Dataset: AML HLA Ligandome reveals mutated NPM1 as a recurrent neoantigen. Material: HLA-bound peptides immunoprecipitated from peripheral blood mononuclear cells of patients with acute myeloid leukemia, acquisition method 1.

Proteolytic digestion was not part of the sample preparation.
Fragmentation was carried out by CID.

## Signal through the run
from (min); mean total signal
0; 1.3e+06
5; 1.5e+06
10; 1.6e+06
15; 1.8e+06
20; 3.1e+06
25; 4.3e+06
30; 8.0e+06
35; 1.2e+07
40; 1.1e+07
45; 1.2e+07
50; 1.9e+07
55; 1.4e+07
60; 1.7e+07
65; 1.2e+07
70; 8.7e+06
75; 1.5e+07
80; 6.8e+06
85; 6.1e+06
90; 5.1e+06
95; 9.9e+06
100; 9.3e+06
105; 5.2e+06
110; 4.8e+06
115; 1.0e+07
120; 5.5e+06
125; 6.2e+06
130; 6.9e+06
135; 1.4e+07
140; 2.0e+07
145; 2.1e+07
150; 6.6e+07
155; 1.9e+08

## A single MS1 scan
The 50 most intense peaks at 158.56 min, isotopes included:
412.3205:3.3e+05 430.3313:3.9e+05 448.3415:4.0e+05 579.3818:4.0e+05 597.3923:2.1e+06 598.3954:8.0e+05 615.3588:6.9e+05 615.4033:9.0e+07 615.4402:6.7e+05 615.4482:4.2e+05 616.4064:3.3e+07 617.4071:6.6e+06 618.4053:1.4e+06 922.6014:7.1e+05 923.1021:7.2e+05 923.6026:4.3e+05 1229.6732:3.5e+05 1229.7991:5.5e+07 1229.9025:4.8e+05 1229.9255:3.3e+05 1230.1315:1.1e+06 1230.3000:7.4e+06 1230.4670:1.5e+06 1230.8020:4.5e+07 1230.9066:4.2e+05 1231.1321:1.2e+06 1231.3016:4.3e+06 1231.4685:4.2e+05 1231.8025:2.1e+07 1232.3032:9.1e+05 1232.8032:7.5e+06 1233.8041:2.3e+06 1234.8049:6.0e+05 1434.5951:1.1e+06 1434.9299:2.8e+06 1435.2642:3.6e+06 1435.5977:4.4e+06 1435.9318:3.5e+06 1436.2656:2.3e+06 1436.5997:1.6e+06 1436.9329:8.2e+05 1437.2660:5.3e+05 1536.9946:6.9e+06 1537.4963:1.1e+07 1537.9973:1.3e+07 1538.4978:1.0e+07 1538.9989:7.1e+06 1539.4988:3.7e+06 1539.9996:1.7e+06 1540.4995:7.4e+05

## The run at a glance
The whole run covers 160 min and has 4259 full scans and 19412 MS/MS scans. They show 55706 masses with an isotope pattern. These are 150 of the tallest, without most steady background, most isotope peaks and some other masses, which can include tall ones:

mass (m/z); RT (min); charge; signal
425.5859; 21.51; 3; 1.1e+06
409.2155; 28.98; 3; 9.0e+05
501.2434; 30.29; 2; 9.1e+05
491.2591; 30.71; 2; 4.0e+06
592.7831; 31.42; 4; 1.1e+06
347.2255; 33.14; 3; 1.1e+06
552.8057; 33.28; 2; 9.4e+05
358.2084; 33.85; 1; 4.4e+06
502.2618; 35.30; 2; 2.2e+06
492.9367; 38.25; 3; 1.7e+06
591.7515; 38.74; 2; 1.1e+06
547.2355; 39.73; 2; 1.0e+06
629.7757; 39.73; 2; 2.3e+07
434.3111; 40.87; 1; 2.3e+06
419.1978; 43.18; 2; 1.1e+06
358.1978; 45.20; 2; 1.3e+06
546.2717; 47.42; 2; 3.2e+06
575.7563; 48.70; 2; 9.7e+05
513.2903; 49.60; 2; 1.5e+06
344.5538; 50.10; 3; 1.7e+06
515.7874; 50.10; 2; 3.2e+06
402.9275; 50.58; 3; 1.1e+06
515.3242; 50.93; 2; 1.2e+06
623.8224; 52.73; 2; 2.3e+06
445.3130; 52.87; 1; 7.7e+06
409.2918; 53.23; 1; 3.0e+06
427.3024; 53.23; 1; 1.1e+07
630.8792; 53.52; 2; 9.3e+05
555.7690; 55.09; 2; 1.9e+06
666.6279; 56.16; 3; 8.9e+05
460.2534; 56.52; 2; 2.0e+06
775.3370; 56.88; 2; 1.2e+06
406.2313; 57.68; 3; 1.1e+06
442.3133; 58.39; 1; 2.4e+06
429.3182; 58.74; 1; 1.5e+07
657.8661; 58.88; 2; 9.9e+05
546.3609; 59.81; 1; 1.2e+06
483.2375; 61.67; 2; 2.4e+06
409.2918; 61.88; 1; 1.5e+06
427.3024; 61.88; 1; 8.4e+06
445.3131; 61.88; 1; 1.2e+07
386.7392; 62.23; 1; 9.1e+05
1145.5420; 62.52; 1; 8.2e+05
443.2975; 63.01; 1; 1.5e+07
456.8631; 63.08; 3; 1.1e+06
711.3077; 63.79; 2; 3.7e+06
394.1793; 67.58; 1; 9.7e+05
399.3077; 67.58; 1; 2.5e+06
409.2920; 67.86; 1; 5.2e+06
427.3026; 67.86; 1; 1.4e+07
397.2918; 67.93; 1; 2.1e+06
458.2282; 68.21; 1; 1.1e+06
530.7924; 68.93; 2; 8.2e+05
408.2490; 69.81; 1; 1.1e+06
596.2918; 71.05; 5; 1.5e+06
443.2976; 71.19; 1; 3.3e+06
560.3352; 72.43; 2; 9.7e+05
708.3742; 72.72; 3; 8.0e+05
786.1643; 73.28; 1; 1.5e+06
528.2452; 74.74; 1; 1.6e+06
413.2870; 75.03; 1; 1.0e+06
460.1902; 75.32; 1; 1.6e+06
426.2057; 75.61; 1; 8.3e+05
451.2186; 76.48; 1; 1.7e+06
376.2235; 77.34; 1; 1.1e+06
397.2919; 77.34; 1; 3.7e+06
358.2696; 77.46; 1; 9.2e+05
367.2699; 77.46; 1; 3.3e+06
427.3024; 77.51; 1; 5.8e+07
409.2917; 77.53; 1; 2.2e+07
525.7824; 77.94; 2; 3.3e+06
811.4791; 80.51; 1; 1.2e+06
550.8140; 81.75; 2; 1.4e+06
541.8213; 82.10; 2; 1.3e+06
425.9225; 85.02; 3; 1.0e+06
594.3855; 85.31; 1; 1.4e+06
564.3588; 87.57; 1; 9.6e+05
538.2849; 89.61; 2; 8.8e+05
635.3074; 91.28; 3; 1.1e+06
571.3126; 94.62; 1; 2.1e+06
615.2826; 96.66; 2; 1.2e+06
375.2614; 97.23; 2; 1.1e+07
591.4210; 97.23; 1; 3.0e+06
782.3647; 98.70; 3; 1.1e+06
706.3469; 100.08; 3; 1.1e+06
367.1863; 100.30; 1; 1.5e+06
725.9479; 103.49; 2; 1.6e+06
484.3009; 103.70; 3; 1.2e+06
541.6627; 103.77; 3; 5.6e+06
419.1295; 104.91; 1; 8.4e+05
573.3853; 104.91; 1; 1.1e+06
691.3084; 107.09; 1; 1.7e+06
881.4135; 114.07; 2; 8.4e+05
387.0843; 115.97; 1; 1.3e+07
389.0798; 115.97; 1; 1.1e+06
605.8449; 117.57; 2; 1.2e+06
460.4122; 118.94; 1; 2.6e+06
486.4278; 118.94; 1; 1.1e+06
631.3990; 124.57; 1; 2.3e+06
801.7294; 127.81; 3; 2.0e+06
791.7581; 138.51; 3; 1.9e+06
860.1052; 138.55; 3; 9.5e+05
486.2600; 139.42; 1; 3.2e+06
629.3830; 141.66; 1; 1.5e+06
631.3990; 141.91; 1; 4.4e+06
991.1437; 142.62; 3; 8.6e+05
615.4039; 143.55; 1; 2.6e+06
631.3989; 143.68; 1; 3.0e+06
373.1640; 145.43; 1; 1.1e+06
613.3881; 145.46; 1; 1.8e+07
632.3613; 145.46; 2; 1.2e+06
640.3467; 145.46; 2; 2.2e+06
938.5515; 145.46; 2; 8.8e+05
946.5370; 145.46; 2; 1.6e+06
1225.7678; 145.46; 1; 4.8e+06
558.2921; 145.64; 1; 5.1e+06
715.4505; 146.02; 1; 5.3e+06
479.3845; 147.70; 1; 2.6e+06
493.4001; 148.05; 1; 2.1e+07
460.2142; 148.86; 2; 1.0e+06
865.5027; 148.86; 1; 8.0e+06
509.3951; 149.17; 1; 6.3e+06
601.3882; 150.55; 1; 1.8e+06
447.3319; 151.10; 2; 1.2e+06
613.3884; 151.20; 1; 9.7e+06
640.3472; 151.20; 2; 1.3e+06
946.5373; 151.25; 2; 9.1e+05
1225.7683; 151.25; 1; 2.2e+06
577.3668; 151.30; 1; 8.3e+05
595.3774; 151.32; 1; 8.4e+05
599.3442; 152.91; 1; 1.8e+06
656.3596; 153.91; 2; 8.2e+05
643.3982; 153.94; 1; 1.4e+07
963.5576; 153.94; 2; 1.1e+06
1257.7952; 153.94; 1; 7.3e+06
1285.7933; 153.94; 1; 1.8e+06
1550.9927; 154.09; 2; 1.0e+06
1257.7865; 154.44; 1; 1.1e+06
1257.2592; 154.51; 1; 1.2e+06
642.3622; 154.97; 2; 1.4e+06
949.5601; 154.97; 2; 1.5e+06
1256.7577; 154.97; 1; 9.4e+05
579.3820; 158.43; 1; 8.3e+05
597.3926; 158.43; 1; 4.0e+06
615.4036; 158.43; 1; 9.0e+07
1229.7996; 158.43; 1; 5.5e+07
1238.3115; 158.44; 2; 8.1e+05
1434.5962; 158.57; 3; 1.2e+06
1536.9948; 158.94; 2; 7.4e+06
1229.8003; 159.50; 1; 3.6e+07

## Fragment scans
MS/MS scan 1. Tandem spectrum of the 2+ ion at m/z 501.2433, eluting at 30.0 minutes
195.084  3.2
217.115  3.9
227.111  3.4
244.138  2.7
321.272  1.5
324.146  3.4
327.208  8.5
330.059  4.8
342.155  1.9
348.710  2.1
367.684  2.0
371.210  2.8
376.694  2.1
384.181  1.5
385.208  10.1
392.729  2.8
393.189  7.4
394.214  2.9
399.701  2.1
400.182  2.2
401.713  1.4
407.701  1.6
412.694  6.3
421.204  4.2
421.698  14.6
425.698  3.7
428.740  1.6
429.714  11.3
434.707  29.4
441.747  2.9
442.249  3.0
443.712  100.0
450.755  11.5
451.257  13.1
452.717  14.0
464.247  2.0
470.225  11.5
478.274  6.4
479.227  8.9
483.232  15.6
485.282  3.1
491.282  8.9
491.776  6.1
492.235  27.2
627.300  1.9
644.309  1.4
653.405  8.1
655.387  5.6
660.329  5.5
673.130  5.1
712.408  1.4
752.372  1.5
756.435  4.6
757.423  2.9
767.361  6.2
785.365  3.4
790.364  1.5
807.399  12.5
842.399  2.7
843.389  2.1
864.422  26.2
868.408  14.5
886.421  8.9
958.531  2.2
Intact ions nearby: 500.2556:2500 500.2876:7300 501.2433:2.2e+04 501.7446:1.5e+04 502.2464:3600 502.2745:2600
Fragment ions: 217.12: y2 | 660.33: y6 | 807.40: y7 | 864.42: y8 | 342.16: b3 | 627.30: b5 | 785.37: b7 | 393.19: b7 2+ | 886.42: b8 | 443.71: b8 2+ | 790.36: y7-NH3 | 324.15: b3-H2O | 767.36: b7-H2O | 384.18: b7-H2O 2+ | 868.41: b8-H2O | 434.71: b8-H2O 2+ | 492.24: precursor-H2O 2+
Call: HGFREGTTP, probability 0.99

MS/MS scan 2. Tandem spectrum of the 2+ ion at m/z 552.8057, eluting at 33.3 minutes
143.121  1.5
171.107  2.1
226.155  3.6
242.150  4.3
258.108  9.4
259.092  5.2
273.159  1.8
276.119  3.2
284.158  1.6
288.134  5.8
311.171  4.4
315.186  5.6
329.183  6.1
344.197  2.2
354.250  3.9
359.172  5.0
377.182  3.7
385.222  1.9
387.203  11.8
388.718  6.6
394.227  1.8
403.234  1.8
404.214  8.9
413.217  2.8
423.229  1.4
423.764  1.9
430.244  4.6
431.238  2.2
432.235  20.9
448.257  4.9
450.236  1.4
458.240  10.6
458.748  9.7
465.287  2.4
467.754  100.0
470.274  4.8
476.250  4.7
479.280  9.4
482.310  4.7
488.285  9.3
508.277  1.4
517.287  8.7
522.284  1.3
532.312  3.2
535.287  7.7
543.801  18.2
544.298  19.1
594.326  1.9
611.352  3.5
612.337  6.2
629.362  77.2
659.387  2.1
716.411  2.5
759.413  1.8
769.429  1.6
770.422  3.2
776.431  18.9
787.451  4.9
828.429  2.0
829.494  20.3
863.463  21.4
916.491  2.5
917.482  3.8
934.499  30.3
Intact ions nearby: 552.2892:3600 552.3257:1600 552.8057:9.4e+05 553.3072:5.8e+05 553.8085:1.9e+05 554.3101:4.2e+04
Fragment ions: 276.12: y2 | 404.21: y3 | 532.31: y4 | 629.36: y5 | 315.19: y5 2+ | 776.43: y6 | 388.72: y6 2+ | 863.46: y7 | 432.24: y7 2+ | 934.50: y8 | 467.75: y8 2+ | 517.29: y9 2+ | 242.15: b3 | 329.18: b4 | 476.25: b5 | 829.49: b8 | 479.28: b9 2+ | 258.11: y2-H2O | 259.09: y2-NH3 | 611.35: y5-H2O | 612.34: y5-NH3 | 423.23: y7-H2O 2+ | 916.49: y8-H2O | 917.48: y8-NH3 | 458.75: y8-H2O 2+ | 508.28: y9-H2O 2+ | 311.17: b4-H2O | 458.24: b5-H2O | 470.27: b9-H2O 2+ | 448.26: a5 | 543.80: precursor-H2O 2+ | 544.30: precursor-NH3 2+ | 226.16: int(PK) | 354.25: int(PKK) | 482.31: int(PKKQ)
Call: AVASFPKKQE, probability 0.99

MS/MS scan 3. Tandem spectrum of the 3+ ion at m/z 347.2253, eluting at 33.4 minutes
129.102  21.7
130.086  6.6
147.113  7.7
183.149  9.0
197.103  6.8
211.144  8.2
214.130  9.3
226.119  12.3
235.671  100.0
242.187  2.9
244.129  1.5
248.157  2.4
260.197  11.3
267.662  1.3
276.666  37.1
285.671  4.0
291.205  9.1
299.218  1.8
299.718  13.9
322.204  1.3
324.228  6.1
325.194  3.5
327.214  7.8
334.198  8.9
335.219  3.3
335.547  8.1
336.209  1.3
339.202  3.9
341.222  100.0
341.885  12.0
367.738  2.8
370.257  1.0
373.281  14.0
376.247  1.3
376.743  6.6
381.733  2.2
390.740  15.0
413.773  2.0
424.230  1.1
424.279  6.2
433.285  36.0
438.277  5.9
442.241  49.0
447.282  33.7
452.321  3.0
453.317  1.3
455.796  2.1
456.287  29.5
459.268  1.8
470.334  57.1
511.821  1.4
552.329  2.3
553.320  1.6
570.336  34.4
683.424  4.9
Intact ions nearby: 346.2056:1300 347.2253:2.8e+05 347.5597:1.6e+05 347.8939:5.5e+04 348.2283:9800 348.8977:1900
Fragment ions: 147.11: y1 | 260.20: y2 | 373.28: y3 | 470.33: y4 | 235.67: y4 2+ | 299.72: y5 2+ | 413.77: y7 2+ | 214.13: b2 | 327.21: b3 | 442.24: b4 | 570.34: b5 | 285.67: b5 2+ | 334.20: b6 2+ | 390.74: b7 2+ | 447.28: b8 2+ | 129.10: y1-H2O | 130.09: y1-NH3 | 242.19: y2-H2O | 452.32: y4-H2O | 291.21: y5-NH3 2+ | 197.10: b2-NH3 | 424.23: b4-H2O | 552.33: b5-H2O | 276.67: b5-H2O 2+ | 325.19: b6-H2O 2+ | 381.73: b7-H2O 2+ | 438.28: b8-H2O 2+ | 299.22: a3 | 341.22: precursor-H2O 3+ | 183.15: int(PI-CO) | 211.14: int(PI) | 244.13: int(DK) | 324.23: int(PIL)
Call: GRIDKPILK, probability 0.99

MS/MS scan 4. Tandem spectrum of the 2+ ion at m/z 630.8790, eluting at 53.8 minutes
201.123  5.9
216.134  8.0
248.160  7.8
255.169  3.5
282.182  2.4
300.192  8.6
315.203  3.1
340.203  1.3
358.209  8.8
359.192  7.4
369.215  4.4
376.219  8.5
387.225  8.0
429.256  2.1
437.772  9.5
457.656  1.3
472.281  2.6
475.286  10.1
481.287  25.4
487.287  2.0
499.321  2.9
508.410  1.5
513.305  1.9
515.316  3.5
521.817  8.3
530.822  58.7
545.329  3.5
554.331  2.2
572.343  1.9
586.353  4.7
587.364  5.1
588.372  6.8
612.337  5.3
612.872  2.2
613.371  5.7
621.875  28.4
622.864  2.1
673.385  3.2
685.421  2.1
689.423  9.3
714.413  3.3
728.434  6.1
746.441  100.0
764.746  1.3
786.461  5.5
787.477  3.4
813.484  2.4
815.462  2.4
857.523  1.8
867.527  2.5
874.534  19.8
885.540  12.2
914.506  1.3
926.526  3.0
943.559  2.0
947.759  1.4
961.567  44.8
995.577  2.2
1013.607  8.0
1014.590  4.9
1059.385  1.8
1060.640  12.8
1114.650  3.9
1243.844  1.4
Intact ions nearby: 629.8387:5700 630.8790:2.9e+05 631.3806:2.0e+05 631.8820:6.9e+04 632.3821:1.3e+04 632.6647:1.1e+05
Fragment ions: 248.16: y2 | 376.22: y3 | 475.29: y4 | 588.37: y5 | 689.42: y6 | 746.44: y7 | 874.53: y8 | 437.77: y8 2+ | 961.57: y9 | 481.29: y9 2+ | 1060.64: y10 | 530.82: y10 2+ | 587.36: y11 2+ | 201.12: b2 | 300.19: b3 | 387.23: b4 | 515.32: b5 | 572.34: b6 | 673.39: b7 | 885.54: b9 | 1013.61: b10 | 1114.65: b11 | 358.21: y3-H2O | 359.19: y3-NH3 | 728.43: y7-H2O | 429.26: y8-NH3 2+ | 943.56: y9-H2O | 472.28: y9-H2O 2+ | 521.82: y10-H2O 2+ | 282.18: b3-H2O | 369.22: b4-H2O | 554.33: b6-H2O | 867.53: b9-H2O | 995.58: b10-H2O | 621.88: precursor-H2O 2+ | 216.13: int(SK) | 315.20: int(VSK)
Call: SLVSKGTLVQTK, probability 0.99

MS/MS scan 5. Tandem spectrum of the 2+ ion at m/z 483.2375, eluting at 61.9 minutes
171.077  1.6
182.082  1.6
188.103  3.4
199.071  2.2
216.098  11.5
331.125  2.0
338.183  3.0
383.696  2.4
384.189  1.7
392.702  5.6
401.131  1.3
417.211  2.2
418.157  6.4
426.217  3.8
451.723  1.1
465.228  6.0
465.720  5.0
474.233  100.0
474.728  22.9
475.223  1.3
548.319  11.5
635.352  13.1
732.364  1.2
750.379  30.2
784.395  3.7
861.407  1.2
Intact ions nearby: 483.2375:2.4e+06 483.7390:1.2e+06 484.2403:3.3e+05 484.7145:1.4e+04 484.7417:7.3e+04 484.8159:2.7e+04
Fragment ions: 182.08: y1 | 338.18: y2 | 548.32: y4 | 635.35: y5 | 750.38: y6 | 426.22: y7 2+ | 216.10: b2 | 331.13: b3 | 418.16: b4 | 784.40: b7 | 392.70: b7 2+ | 732.36: y6-H2O | 417.21: y7-H2O 2+ | 199.07: b2-NH3 | 401.13: b4-NH3 | 383.70: b7-H2O 2+ | 384.19: b7-NH3 2+ | 188.10: a2 | 474.23: precursor-H2O 2+ | 474.73: precursor-NH3 2+
Call: NTDSPLRY, probability 0.99

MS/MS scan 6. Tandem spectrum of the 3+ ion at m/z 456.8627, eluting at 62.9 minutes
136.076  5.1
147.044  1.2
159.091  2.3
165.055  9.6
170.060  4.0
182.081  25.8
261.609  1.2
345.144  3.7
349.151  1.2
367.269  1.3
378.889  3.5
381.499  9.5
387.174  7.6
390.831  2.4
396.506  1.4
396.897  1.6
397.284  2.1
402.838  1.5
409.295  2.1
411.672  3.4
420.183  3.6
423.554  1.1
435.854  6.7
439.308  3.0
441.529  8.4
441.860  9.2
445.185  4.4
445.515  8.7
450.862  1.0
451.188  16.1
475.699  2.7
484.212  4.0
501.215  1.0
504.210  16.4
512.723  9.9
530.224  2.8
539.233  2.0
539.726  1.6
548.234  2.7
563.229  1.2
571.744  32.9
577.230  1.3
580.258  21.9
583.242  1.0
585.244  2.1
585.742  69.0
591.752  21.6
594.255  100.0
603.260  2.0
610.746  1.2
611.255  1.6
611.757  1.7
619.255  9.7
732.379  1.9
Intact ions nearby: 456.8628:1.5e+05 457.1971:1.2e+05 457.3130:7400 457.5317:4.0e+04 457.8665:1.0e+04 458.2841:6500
Fragment ions: 182.08: y1 | 345.14: y2 | 530.22: y4 | 548.23: y8 2+ | 591.75: y9 2+ | 539.23: b4 | 420.18: b6 2+ | 484.21: b7 2+ | 512.72: b8 2+ | 594.26: b9 2+ | 539.73: y8-NH3 2+ | 583.24: y9-NH3 2+ | 261.61: b4-NH3 2+ | 411.67: b6-NH3 2+ | 475.70: b7-NH3 2+ | 504.21: b8-NH3 2+ | 585.24: b9-H2O 2+ | 585.74: b9-NH3 2+ | 450.86: precursor-H2O 3+ | 451.19: precursor-NH3 3+ | 349.15: int(QGY) | 136.08: Imm-Y | 159.09: Imm-W
Call: WSQHYHQGYY, probability 0.99

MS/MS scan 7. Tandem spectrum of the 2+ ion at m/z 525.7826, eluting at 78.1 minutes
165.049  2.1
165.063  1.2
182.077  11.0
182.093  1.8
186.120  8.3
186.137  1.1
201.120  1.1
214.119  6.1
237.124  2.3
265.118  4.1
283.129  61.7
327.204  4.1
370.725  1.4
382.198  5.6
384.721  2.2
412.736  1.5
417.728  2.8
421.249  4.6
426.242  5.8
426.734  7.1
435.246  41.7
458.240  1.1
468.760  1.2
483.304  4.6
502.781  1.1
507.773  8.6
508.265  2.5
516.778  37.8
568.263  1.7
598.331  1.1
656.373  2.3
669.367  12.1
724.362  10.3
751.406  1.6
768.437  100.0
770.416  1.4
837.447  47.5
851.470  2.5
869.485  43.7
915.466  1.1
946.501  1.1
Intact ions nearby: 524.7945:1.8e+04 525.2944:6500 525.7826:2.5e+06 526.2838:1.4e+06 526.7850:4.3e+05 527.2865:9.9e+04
Fragment ions: 283.13: y2 | 382.20: y3 | 568.26: y5 | 724.36: y6 | 837.45: y7 | 468.76: y8 2+ | 214.12: b2 | 327.20: b3 | 483.30: b4 | 598.33: b5 | 669.37: b6 | 768.44: b7 | 384.72: b7 2+ | 869.49: b8 | 435.25: b8 2+ | 265.12: y2-H2O | 751.41: b7-NH3 | 851.47: b8-H2O | 426.24: b8-H2O 2+ | 426.73: b8-NH3 2+ | 516.78: precursor-H2O 2+
Call: NVIRDAVTY, probability 0.99

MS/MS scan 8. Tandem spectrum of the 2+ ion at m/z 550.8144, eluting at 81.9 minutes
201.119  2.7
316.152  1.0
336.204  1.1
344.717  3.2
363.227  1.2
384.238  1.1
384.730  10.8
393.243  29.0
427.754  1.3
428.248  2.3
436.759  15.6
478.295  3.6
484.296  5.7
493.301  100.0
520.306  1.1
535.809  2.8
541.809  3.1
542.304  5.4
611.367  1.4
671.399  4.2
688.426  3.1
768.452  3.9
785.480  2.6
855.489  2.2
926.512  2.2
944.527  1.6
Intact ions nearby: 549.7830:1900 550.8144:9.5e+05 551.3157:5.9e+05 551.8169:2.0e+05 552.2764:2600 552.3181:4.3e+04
Fragment ions: 688.43: y5 | 344.72: y5 2+ | 785.48: y6 | 393.24: y6 2+ | 436.76: y7 2+ | 493.30: y8 2+ | 316.15: b3 | 926.51: b8 | 671.40: y5-NH3 | 336.20: y5-NH3 2+ | 768.45: y6-NH3 | 384.73: y6-NH3 2+ | 855.49: y7-NH3 | 427.75: y7-H2O 2+ | 428.25: y7-NH3 2+ | 484.30: y8-H2O 2+ | 541.81: precursor-H2O 2+ | 542.30: precursor-NH3 2+ | 611.37: int(PPIFR)
Call: DISPPIFRR, probability 0.99

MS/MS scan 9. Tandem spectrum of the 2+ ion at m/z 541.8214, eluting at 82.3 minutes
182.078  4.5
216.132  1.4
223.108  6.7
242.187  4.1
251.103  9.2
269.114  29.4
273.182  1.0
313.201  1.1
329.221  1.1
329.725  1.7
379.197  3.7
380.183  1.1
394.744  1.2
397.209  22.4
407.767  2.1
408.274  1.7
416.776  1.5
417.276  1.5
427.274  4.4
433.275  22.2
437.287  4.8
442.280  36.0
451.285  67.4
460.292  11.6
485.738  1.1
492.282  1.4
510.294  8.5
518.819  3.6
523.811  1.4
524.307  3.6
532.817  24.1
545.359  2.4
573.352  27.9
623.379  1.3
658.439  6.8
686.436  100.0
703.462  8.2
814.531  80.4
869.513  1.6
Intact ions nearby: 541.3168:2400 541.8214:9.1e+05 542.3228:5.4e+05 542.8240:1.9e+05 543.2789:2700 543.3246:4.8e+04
Fragment ions: 269.11: y2 | 397.21: y3 | 510.29: y4 | 623.38: y5 | 869.51: y7 | 313.20: b3 | 573.35: b5 | 686.44: b6 | 814.53: b7 | 407.77: b7 2+ | 451.29: b8 2+ | 251.10: y2-H2O | 379.20: y3-H2O | 380.18: y3-NH3 | 492.28: y4-H2O | 442.28: b8-H2O 2+ | 545.36: a5 | 658.44: a6 | 532.82: precursor-H2O 2+ | 242.19: int(IK) | 329.22: int(IKS)
Call: GRVFIIKSY, probability 0.99

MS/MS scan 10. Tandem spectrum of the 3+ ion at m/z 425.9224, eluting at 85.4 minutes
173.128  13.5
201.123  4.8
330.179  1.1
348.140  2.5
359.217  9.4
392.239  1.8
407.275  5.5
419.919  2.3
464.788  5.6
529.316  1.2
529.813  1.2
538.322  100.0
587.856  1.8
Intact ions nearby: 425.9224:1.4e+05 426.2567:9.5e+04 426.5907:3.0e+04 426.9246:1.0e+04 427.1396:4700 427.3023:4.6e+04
Fragment ions: 407.28: y7 2+ | 464.79: y8 2+ | 538.32: y9 2+ | 359.22: y9 3+ | 587.86: y10 2+ | 392.24: y10 3+ | 201.12: b2 | 529.32: y9-H2O 2+ | 529.81: y9-NH3 2+ | 330.18: b3-H2O | 173.13: a2 | 419.92: precursor-H2O 3+
Call: TVFDAKRLIGR, probability 0.90

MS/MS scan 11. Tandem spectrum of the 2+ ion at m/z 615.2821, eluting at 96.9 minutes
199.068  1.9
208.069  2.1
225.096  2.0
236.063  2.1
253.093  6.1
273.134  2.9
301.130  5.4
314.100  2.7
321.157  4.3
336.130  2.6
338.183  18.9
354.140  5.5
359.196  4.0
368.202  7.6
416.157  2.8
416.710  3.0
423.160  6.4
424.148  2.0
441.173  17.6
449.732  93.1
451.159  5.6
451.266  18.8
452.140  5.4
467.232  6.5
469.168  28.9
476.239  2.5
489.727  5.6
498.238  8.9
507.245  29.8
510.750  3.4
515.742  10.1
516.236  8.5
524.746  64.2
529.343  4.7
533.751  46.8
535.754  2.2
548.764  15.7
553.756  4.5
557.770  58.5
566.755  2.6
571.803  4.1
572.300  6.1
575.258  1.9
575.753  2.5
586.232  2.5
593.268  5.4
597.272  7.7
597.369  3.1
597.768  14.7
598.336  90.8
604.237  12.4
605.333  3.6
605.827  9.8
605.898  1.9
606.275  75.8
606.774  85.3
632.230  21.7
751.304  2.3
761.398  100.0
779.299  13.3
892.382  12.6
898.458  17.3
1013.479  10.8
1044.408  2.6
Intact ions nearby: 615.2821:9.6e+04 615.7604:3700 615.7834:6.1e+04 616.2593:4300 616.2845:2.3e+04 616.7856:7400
Fragment ions: 338.18: y2 | 451.27: y3 | 598.34: y4 | 761.40: y5 | 898.46: y6 | 449.73: y6 2+ | 1013.48: y7 | 507.25: y7 2+ | 557.77: y8 2+ | 469.17: b4 | 632.23: b5 | 779.30: b6 | 892.38: b7 | 524.75: b8 2+ | 321.16: y2-NH3 | 498.24: y7-H2O 2+ | 548.76: y8-H2O 2+ | 314.10: b3-H2O | 451.16: b4-H2O | 515.74: b8-H2O 2+ | 516.24: b8-NH3 2+ | 441.17: a4 | 604.24: a5 | 751.30: a6 | 606.28: precursor-H2O 2+ | 606.77: precursor-NH3 2+ | 225.10: int(DH-CO) | 253.09: int(DH) | 273.13: int(HY-CO) | 301.13: int(HY) | 336.13: int(TDH-H2O) | 354.14: int(TDH) | 416.16: int(DHY)
Call: DTDHYFLRY, probability 0.99

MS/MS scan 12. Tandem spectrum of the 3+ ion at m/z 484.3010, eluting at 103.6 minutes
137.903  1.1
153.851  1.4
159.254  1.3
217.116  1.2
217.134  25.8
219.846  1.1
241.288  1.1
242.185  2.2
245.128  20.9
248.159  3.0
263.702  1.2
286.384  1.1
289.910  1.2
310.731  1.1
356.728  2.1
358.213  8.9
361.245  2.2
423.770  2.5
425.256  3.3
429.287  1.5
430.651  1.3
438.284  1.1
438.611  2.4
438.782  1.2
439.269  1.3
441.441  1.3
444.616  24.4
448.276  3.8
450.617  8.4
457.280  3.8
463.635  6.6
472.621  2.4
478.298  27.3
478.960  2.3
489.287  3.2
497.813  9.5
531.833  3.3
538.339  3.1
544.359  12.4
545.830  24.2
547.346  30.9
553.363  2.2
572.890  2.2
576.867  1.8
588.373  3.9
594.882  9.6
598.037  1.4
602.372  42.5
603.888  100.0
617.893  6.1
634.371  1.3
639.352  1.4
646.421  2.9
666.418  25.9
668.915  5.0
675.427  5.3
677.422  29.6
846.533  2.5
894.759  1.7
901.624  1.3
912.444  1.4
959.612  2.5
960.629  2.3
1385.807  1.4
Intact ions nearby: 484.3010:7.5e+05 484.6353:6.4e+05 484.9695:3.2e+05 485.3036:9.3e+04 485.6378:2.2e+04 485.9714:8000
Fragment ions: 248.16: y2 | 361.25: y3 | 448.28: y7 2+ | 497.81: y8 2+ | 547.35: y9 2+ | 603.89: y10 2+ | 677.42: y11 2+ | 245.13: b2 | 358.21: b3 | 457.28: b4 | 356.73: b6 2+ | 425.26: b7 2+ | 489.29: b8 2+ | 545.83: b9 2+ | 602.37: b10 2+ | 666.42: b11 2+ | 594.88: y10-H2O 2+ | 668.92: y11-NH3 2+ | 439.27: b4-H2O | 538.34: b5-H2O | 217.13: a2 | 429.29: a4 | 478.30: precursor-H2O 3+ | 242.19: int(LK)
Call: PFLVVRHQLLKT, probability 0.99

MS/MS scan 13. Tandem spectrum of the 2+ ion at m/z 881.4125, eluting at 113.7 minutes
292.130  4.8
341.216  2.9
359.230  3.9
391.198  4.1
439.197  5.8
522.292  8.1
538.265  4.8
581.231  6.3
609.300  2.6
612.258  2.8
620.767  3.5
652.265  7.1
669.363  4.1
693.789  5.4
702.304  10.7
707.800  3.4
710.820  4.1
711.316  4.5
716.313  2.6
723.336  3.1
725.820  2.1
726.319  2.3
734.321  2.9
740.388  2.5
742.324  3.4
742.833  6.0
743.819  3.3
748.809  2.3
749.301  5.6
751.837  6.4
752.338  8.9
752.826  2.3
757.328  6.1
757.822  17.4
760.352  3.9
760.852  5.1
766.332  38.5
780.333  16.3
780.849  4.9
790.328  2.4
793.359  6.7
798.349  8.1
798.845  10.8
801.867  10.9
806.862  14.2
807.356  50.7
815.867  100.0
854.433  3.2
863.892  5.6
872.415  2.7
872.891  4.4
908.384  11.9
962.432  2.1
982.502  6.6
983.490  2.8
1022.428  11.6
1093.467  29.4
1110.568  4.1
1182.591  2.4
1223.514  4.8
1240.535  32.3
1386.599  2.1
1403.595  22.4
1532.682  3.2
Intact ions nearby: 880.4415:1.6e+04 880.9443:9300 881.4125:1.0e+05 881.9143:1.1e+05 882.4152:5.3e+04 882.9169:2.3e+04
Fragment ions: 359.23: y3 | 522.29: y4 | 669.36: y5 | 740.39: y6 | 854.43: y7 | 982.50: y8 | 1110.57: y9 | 581.23: b5 | 652.27: b6 | 780.33: b7 | 908.38: b8 | 1022.43: b9 | 1093.47: b10 | 1240.54: b11 | 620.77: b11 2+ | 1403.60: b12 | 702.30: b12 2+ | 766.33: b13 2+ | 815.87: b14 2+ | 341.22: y3-H2O | 1223.51: b11-NH3 | 612.26: b11-NH3 2+ | 693.79: b12-NH3 2+ | 757.33: b13-H2O 2+ | 757.82: b13-NH3 2+ | 806.86: b14-H2O 2+ | 807.36: b14-NH3 2+ | 752.34: a7 | 872.42: precursor-H2O 2+ | 872.89: precursor-NH3 2+ | 292.13: int(YQ) | 391.20: int(YQV) | 439.20: int(FYQ) | 538.27: int(FYQV)
Call: AQHDEAQQNAFYQVL, probability 0.99

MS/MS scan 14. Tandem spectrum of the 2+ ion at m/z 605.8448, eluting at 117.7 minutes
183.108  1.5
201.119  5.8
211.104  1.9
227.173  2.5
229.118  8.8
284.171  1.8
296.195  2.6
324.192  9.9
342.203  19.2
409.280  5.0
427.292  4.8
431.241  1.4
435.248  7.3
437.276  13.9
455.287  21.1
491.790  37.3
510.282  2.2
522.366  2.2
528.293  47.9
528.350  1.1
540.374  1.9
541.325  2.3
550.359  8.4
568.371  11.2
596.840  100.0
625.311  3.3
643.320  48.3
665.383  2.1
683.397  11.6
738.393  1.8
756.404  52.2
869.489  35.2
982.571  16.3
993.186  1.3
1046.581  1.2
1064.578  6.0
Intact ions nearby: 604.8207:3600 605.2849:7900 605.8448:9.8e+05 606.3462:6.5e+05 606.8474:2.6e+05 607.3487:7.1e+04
Fragment ions: 284.17: y2 | 431.24: y3 | 528.29: y4 | 643.32: y5 | 756.40: y6 | 869.49: y7 | 435.25: y7 2+ | 982.57: y8 | 491.79: y8 2+ | 541.33: y9 2+ | 229.12: b2 | 342.20: b3 | 455.29: b4 | 568.37: b5 | 683.40: b6 | 1064.58: b9 | 510.28: y4-H2O | 625.31: y5-H2O | 738.39: y6-H2O | 324.19: b3-H2O | 437.28: b4-H2O | 550.36: b5-H2O | 665.38: b6-H2O | 427.29: a4 | 540.37: a5 | 596.84: precursor-H2O 2+
Call: EVILIDPFHK, probability 0.99

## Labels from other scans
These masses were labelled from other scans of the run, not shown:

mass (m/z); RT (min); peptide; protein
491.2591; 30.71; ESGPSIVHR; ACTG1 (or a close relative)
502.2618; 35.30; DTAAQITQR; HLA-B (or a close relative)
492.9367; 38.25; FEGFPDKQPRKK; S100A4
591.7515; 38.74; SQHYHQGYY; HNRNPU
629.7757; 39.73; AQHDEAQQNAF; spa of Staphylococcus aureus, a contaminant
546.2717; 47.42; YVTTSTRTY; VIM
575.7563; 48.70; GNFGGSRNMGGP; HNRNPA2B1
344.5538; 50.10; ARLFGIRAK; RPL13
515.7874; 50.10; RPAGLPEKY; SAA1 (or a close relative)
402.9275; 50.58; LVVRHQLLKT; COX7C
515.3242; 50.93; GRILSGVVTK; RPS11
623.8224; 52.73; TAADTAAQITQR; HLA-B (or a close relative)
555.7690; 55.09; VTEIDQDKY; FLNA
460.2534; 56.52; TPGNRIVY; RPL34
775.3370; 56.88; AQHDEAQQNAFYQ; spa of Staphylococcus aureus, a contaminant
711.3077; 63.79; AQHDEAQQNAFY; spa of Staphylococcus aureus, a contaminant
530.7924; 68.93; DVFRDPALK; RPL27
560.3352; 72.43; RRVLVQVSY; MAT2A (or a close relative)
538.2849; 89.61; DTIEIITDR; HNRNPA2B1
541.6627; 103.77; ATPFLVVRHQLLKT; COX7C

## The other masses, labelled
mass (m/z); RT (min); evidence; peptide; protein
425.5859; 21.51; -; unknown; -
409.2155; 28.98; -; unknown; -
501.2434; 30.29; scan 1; HGFREGTTP; RPL37
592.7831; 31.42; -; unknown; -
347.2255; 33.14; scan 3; GRIDKPILK; RPL8
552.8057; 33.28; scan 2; AVASFPKKQE; COX7A2
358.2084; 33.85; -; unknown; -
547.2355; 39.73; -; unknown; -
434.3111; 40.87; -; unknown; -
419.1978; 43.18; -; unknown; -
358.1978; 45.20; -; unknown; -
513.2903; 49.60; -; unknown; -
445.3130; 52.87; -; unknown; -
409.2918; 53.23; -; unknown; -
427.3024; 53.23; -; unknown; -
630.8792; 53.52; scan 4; SLVSKGTLVQTK; H1-2 (or a close relative)
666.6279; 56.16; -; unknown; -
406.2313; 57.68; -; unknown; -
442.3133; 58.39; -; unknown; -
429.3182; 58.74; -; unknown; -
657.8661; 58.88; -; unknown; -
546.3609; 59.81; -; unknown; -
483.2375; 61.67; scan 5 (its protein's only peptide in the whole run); NTDSPLRY; RPSA2 (or a close relative) (rests on one peptide)
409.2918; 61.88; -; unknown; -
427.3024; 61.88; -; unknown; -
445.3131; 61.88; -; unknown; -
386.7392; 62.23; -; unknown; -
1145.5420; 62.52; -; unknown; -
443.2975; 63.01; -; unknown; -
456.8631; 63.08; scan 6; WSQHYHQGYY; HNRNPU
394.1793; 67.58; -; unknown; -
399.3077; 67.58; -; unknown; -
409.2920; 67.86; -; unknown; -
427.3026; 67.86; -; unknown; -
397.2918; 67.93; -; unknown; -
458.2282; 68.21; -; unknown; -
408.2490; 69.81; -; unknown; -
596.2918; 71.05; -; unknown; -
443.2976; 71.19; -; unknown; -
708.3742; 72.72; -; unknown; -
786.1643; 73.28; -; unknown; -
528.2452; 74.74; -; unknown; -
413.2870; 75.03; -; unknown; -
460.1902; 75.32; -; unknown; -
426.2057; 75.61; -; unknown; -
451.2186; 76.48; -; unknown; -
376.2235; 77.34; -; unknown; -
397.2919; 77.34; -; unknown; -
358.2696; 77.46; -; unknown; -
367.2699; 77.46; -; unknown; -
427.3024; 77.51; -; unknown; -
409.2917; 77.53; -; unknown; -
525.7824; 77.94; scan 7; NVIRDAVTY; H4C1
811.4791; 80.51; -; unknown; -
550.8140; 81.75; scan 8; DISPPIFRR; SLA
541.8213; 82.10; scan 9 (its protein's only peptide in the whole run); GRVFIIKSY; YTHDF2 (or a close relative) (rests on one peptide)
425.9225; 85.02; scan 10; TVFDAKRLIGR; HSPA8 (or a close relative)
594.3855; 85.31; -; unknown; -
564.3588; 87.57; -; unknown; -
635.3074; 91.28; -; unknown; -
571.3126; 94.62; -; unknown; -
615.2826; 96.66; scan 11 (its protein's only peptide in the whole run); DTDHYFLRY; PIGT (rests on one peptide)
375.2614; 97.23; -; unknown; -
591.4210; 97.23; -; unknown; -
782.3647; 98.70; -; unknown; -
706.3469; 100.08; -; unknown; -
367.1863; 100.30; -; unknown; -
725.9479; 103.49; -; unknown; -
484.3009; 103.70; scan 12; PFLVVRHQLLKT; COX7C
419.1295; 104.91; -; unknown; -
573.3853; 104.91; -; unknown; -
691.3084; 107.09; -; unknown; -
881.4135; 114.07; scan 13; AQHDEAQQNAFYQVL; spa of Staphylococcus aureus, a contaminant
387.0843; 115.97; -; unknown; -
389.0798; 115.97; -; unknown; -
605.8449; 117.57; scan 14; EVILIDPFHK; RPL15
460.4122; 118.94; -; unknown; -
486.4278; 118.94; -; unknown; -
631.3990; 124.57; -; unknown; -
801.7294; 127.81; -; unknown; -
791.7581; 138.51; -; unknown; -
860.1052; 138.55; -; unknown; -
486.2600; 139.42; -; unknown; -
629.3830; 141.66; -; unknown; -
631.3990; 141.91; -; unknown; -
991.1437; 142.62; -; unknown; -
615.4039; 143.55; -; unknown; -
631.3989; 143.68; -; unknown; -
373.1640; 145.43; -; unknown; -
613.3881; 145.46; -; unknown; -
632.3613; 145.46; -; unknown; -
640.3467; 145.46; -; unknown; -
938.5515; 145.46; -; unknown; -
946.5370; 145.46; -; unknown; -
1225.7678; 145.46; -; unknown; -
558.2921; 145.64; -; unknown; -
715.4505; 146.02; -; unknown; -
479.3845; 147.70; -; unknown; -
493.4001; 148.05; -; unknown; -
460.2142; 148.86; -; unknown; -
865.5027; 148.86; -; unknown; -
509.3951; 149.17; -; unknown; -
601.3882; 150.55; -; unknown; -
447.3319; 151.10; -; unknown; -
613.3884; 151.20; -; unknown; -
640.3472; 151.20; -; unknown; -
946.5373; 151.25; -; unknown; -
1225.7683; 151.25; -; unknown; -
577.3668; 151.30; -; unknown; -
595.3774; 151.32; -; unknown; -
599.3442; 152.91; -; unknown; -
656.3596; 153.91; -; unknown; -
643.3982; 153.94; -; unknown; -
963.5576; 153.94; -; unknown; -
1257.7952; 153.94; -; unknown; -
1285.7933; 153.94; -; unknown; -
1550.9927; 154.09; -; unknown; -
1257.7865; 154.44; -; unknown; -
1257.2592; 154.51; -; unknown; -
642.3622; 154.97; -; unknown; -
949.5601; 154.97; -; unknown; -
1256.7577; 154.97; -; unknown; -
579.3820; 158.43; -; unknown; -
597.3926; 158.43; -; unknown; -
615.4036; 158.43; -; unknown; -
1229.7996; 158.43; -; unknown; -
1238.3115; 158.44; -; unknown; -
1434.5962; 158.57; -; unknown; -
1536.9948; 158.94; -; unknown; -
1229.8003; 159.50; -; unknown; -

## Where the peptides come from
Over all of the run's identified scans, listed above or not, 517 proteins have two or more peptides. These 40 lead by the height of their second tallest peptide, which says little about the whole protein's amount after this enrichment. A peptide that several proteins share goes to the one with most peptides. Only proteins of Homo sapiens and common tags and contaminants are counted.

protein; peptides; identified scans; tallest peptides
Immunoglobulin G-binding protein A (spa, P38507, Staphylococcus aureus), a common contaminant; 18; 46; 2.3e+07 3.7e+06 1.2e+06
HLA class I histocompatibility antigen, B alpha chain (HLA-B, P01889); 9; 24; 2.3e+06 2.2e+06 6.1e+05
Vimentin (VIM, P08670); 72; 144; 3.2e+06 1.2e+06 7.5e+05
Cytochrome c oxidase subunit 7C, mitochondrial (COX7C, P15954); 8; 36; 5.6e+06 1.2e+06 1.1e+06
Heterogeneous nuclear ribonucleoprotein U (HNRNPU, Q00839); 25; 53; 2.1e+06 1.1e+06 1.1e+06
Heterogeneous nuclear ribonucleoproteins A2/B1 (HNRNPA2B1, P22626); 40; 90; 9.7e+05 8.8e+05 6.6e+05
Large ribosomal subunit protein eL27 (RPL27, P61353); 2; 10; 1.1e+06 8.2e+05
Small ribosomal subunit protein uS17 (RPS11, P62280); 19; 36; 1.2e+06 6.2e+05 3.7e+05
Large ribosomal subunit protein eL13 (RPL13, P26373); 17; 40; 1.7e+06 4.7e+05 2.4e+05
Histone H1.2 (H1-2, P16403); 17; 35; 9.3e+05 4.7e+05 3.8e+05
Dedicator of cytokinesis protein 8 (DOCK8, Q8NF50); 3; 11; 6.2e+05 4.7e+05 9.3e+04
Probable ATP-dependent RNA helicase DDX5 (DDX5, P17844); 6; 14; 5.0e+05 4.3e+05 1.7e+05
Cytochrome c oxidase subunit 7A2, mitochondrial (COX7A2, P14406); 4; 10; 9.4e+05 4.3e+05 1.5e+05
Small ribosomal subunit protein eS1 (RPS3A, P61247); 35; 75; 4.8e+05 3.8e+05 1.6e+05
Large ribosomal subunit protein uL16 (RPL10, P27635); 15; 33; 4.1e+05 3.8e+05 9.1e+04
Serum amyloid A-1 protein (SAA1, P0DJI8); 5; 11; 3.2e+06 3.8e+05 7.0e+04
Tubulin alpha-1A chain (TUBA1A, Q71U36) (or a close relative); 16; 34; 3.7e+05 3.6e+05 1.5e+05
Actin, cytoplasmic 2 (ACTG1, P63261) (or a close relative); 9; 21; 4.0e+06 3.5e+05 2.6e+05
Eukaryotic initiation factor 4A-III (EIF4A3, P38919); 3; 8; 5.4e+05 3.3e+05 1.4e+05
ATP synthase peripheral stalk subunit d, mitochondrial (ATP5PD, O75947); 2; 4; 3.5e+05 3.3e+05
Filamin-A (FLNA, P21333); 9; 21; 1.9e+06 3.2e+05 2.8e+05
Large ribosomal subunit protein uL3 (RPL3, P39023); 13; 27; 3.2e+05 3.1e+05 1.9e+05
Large ribosomal subunit protein eL31 (RPL31, P62899); 6; 14; 4.8e+05 3.1e+05 8.2e+04
Protein S100-A4 (S100A4, P26447); 3; 10; 1.7e+06 3.1e+05 1.1e+05
V-type proton ATPase subunit G 1 (ATP6V1G1, O75348); 2; 5; 4.0e+05 3.1e+05
Histone H4 (H4C1, P62805); 4; 11; 3.3e+06 2.9e+05 1.7e+05
X-ray repair cross-complementing protein 5 (XRCC5, P13010); 4; 7; 4.6e+05 2.9e+05 1.1e+05
Mortality factor 4-like protein 1 (MORF4L1, Q9UBU8); 5; 21; 4.5e+05 2.8e+05 2.7e+05
Large ribosomal subunit protein eL15 (RPL15, P61313); 6; 15; 1.2e+06 2.8e+05 4.6e+04
Proliferating cell nuclear antigen (PCNA, P12004); 2; 5; 4.2e+05 2.6e+05
THO complex subunit 4 (ALYREF, Q86V81); 10; 30; 4.6e+05 2.5e+05 1.6e+05
Clathrin heavy chain 1 (CLTC, Q00610); 5; 14; 2.5e+05 2.5e+05 1.9e+05
Myeloperoxidase (MPO, P05164); 4; 9; 2.7e+05 2.5e+05 3.1e+04
Microtubule-actin cross-linking factor 1, isoforms 1/2/3/4/5 (MACF1, Q9UPN3); 4; 8; 7.3e+05 2.5e+05 1.9e+04
Large ribosomal subunit protein eL43 (RPL37A, P61513); 17; 33; 4.4e+05 2.4e+05 2.3e+05
Large ribosomal subunit protein uL2 (RPL8, P62917); 10; 23; 1.1e+06 2.4e+05 2.2e+05
Cytochrome c oxidase subunit 6C (COX6C, P09669); 4; 12; 2.8e+05 2.3e+05 1.8e+05
Nucleolin (NCL, P19338); 7; 11; 5.3e+05 2.3e+05 1.8e+05
Heterogeneous nuclear ribonucleoproteins C1/C2 (HNRNPC, P07910); 20; 46; 4.6e+05 2.0e+05 2.0e+05
Heterogeneous nuclear ribonucleoprotein F (HNRNPF, P52597); 20; 36; 2.9e+05 2.0e+05 7.9e+04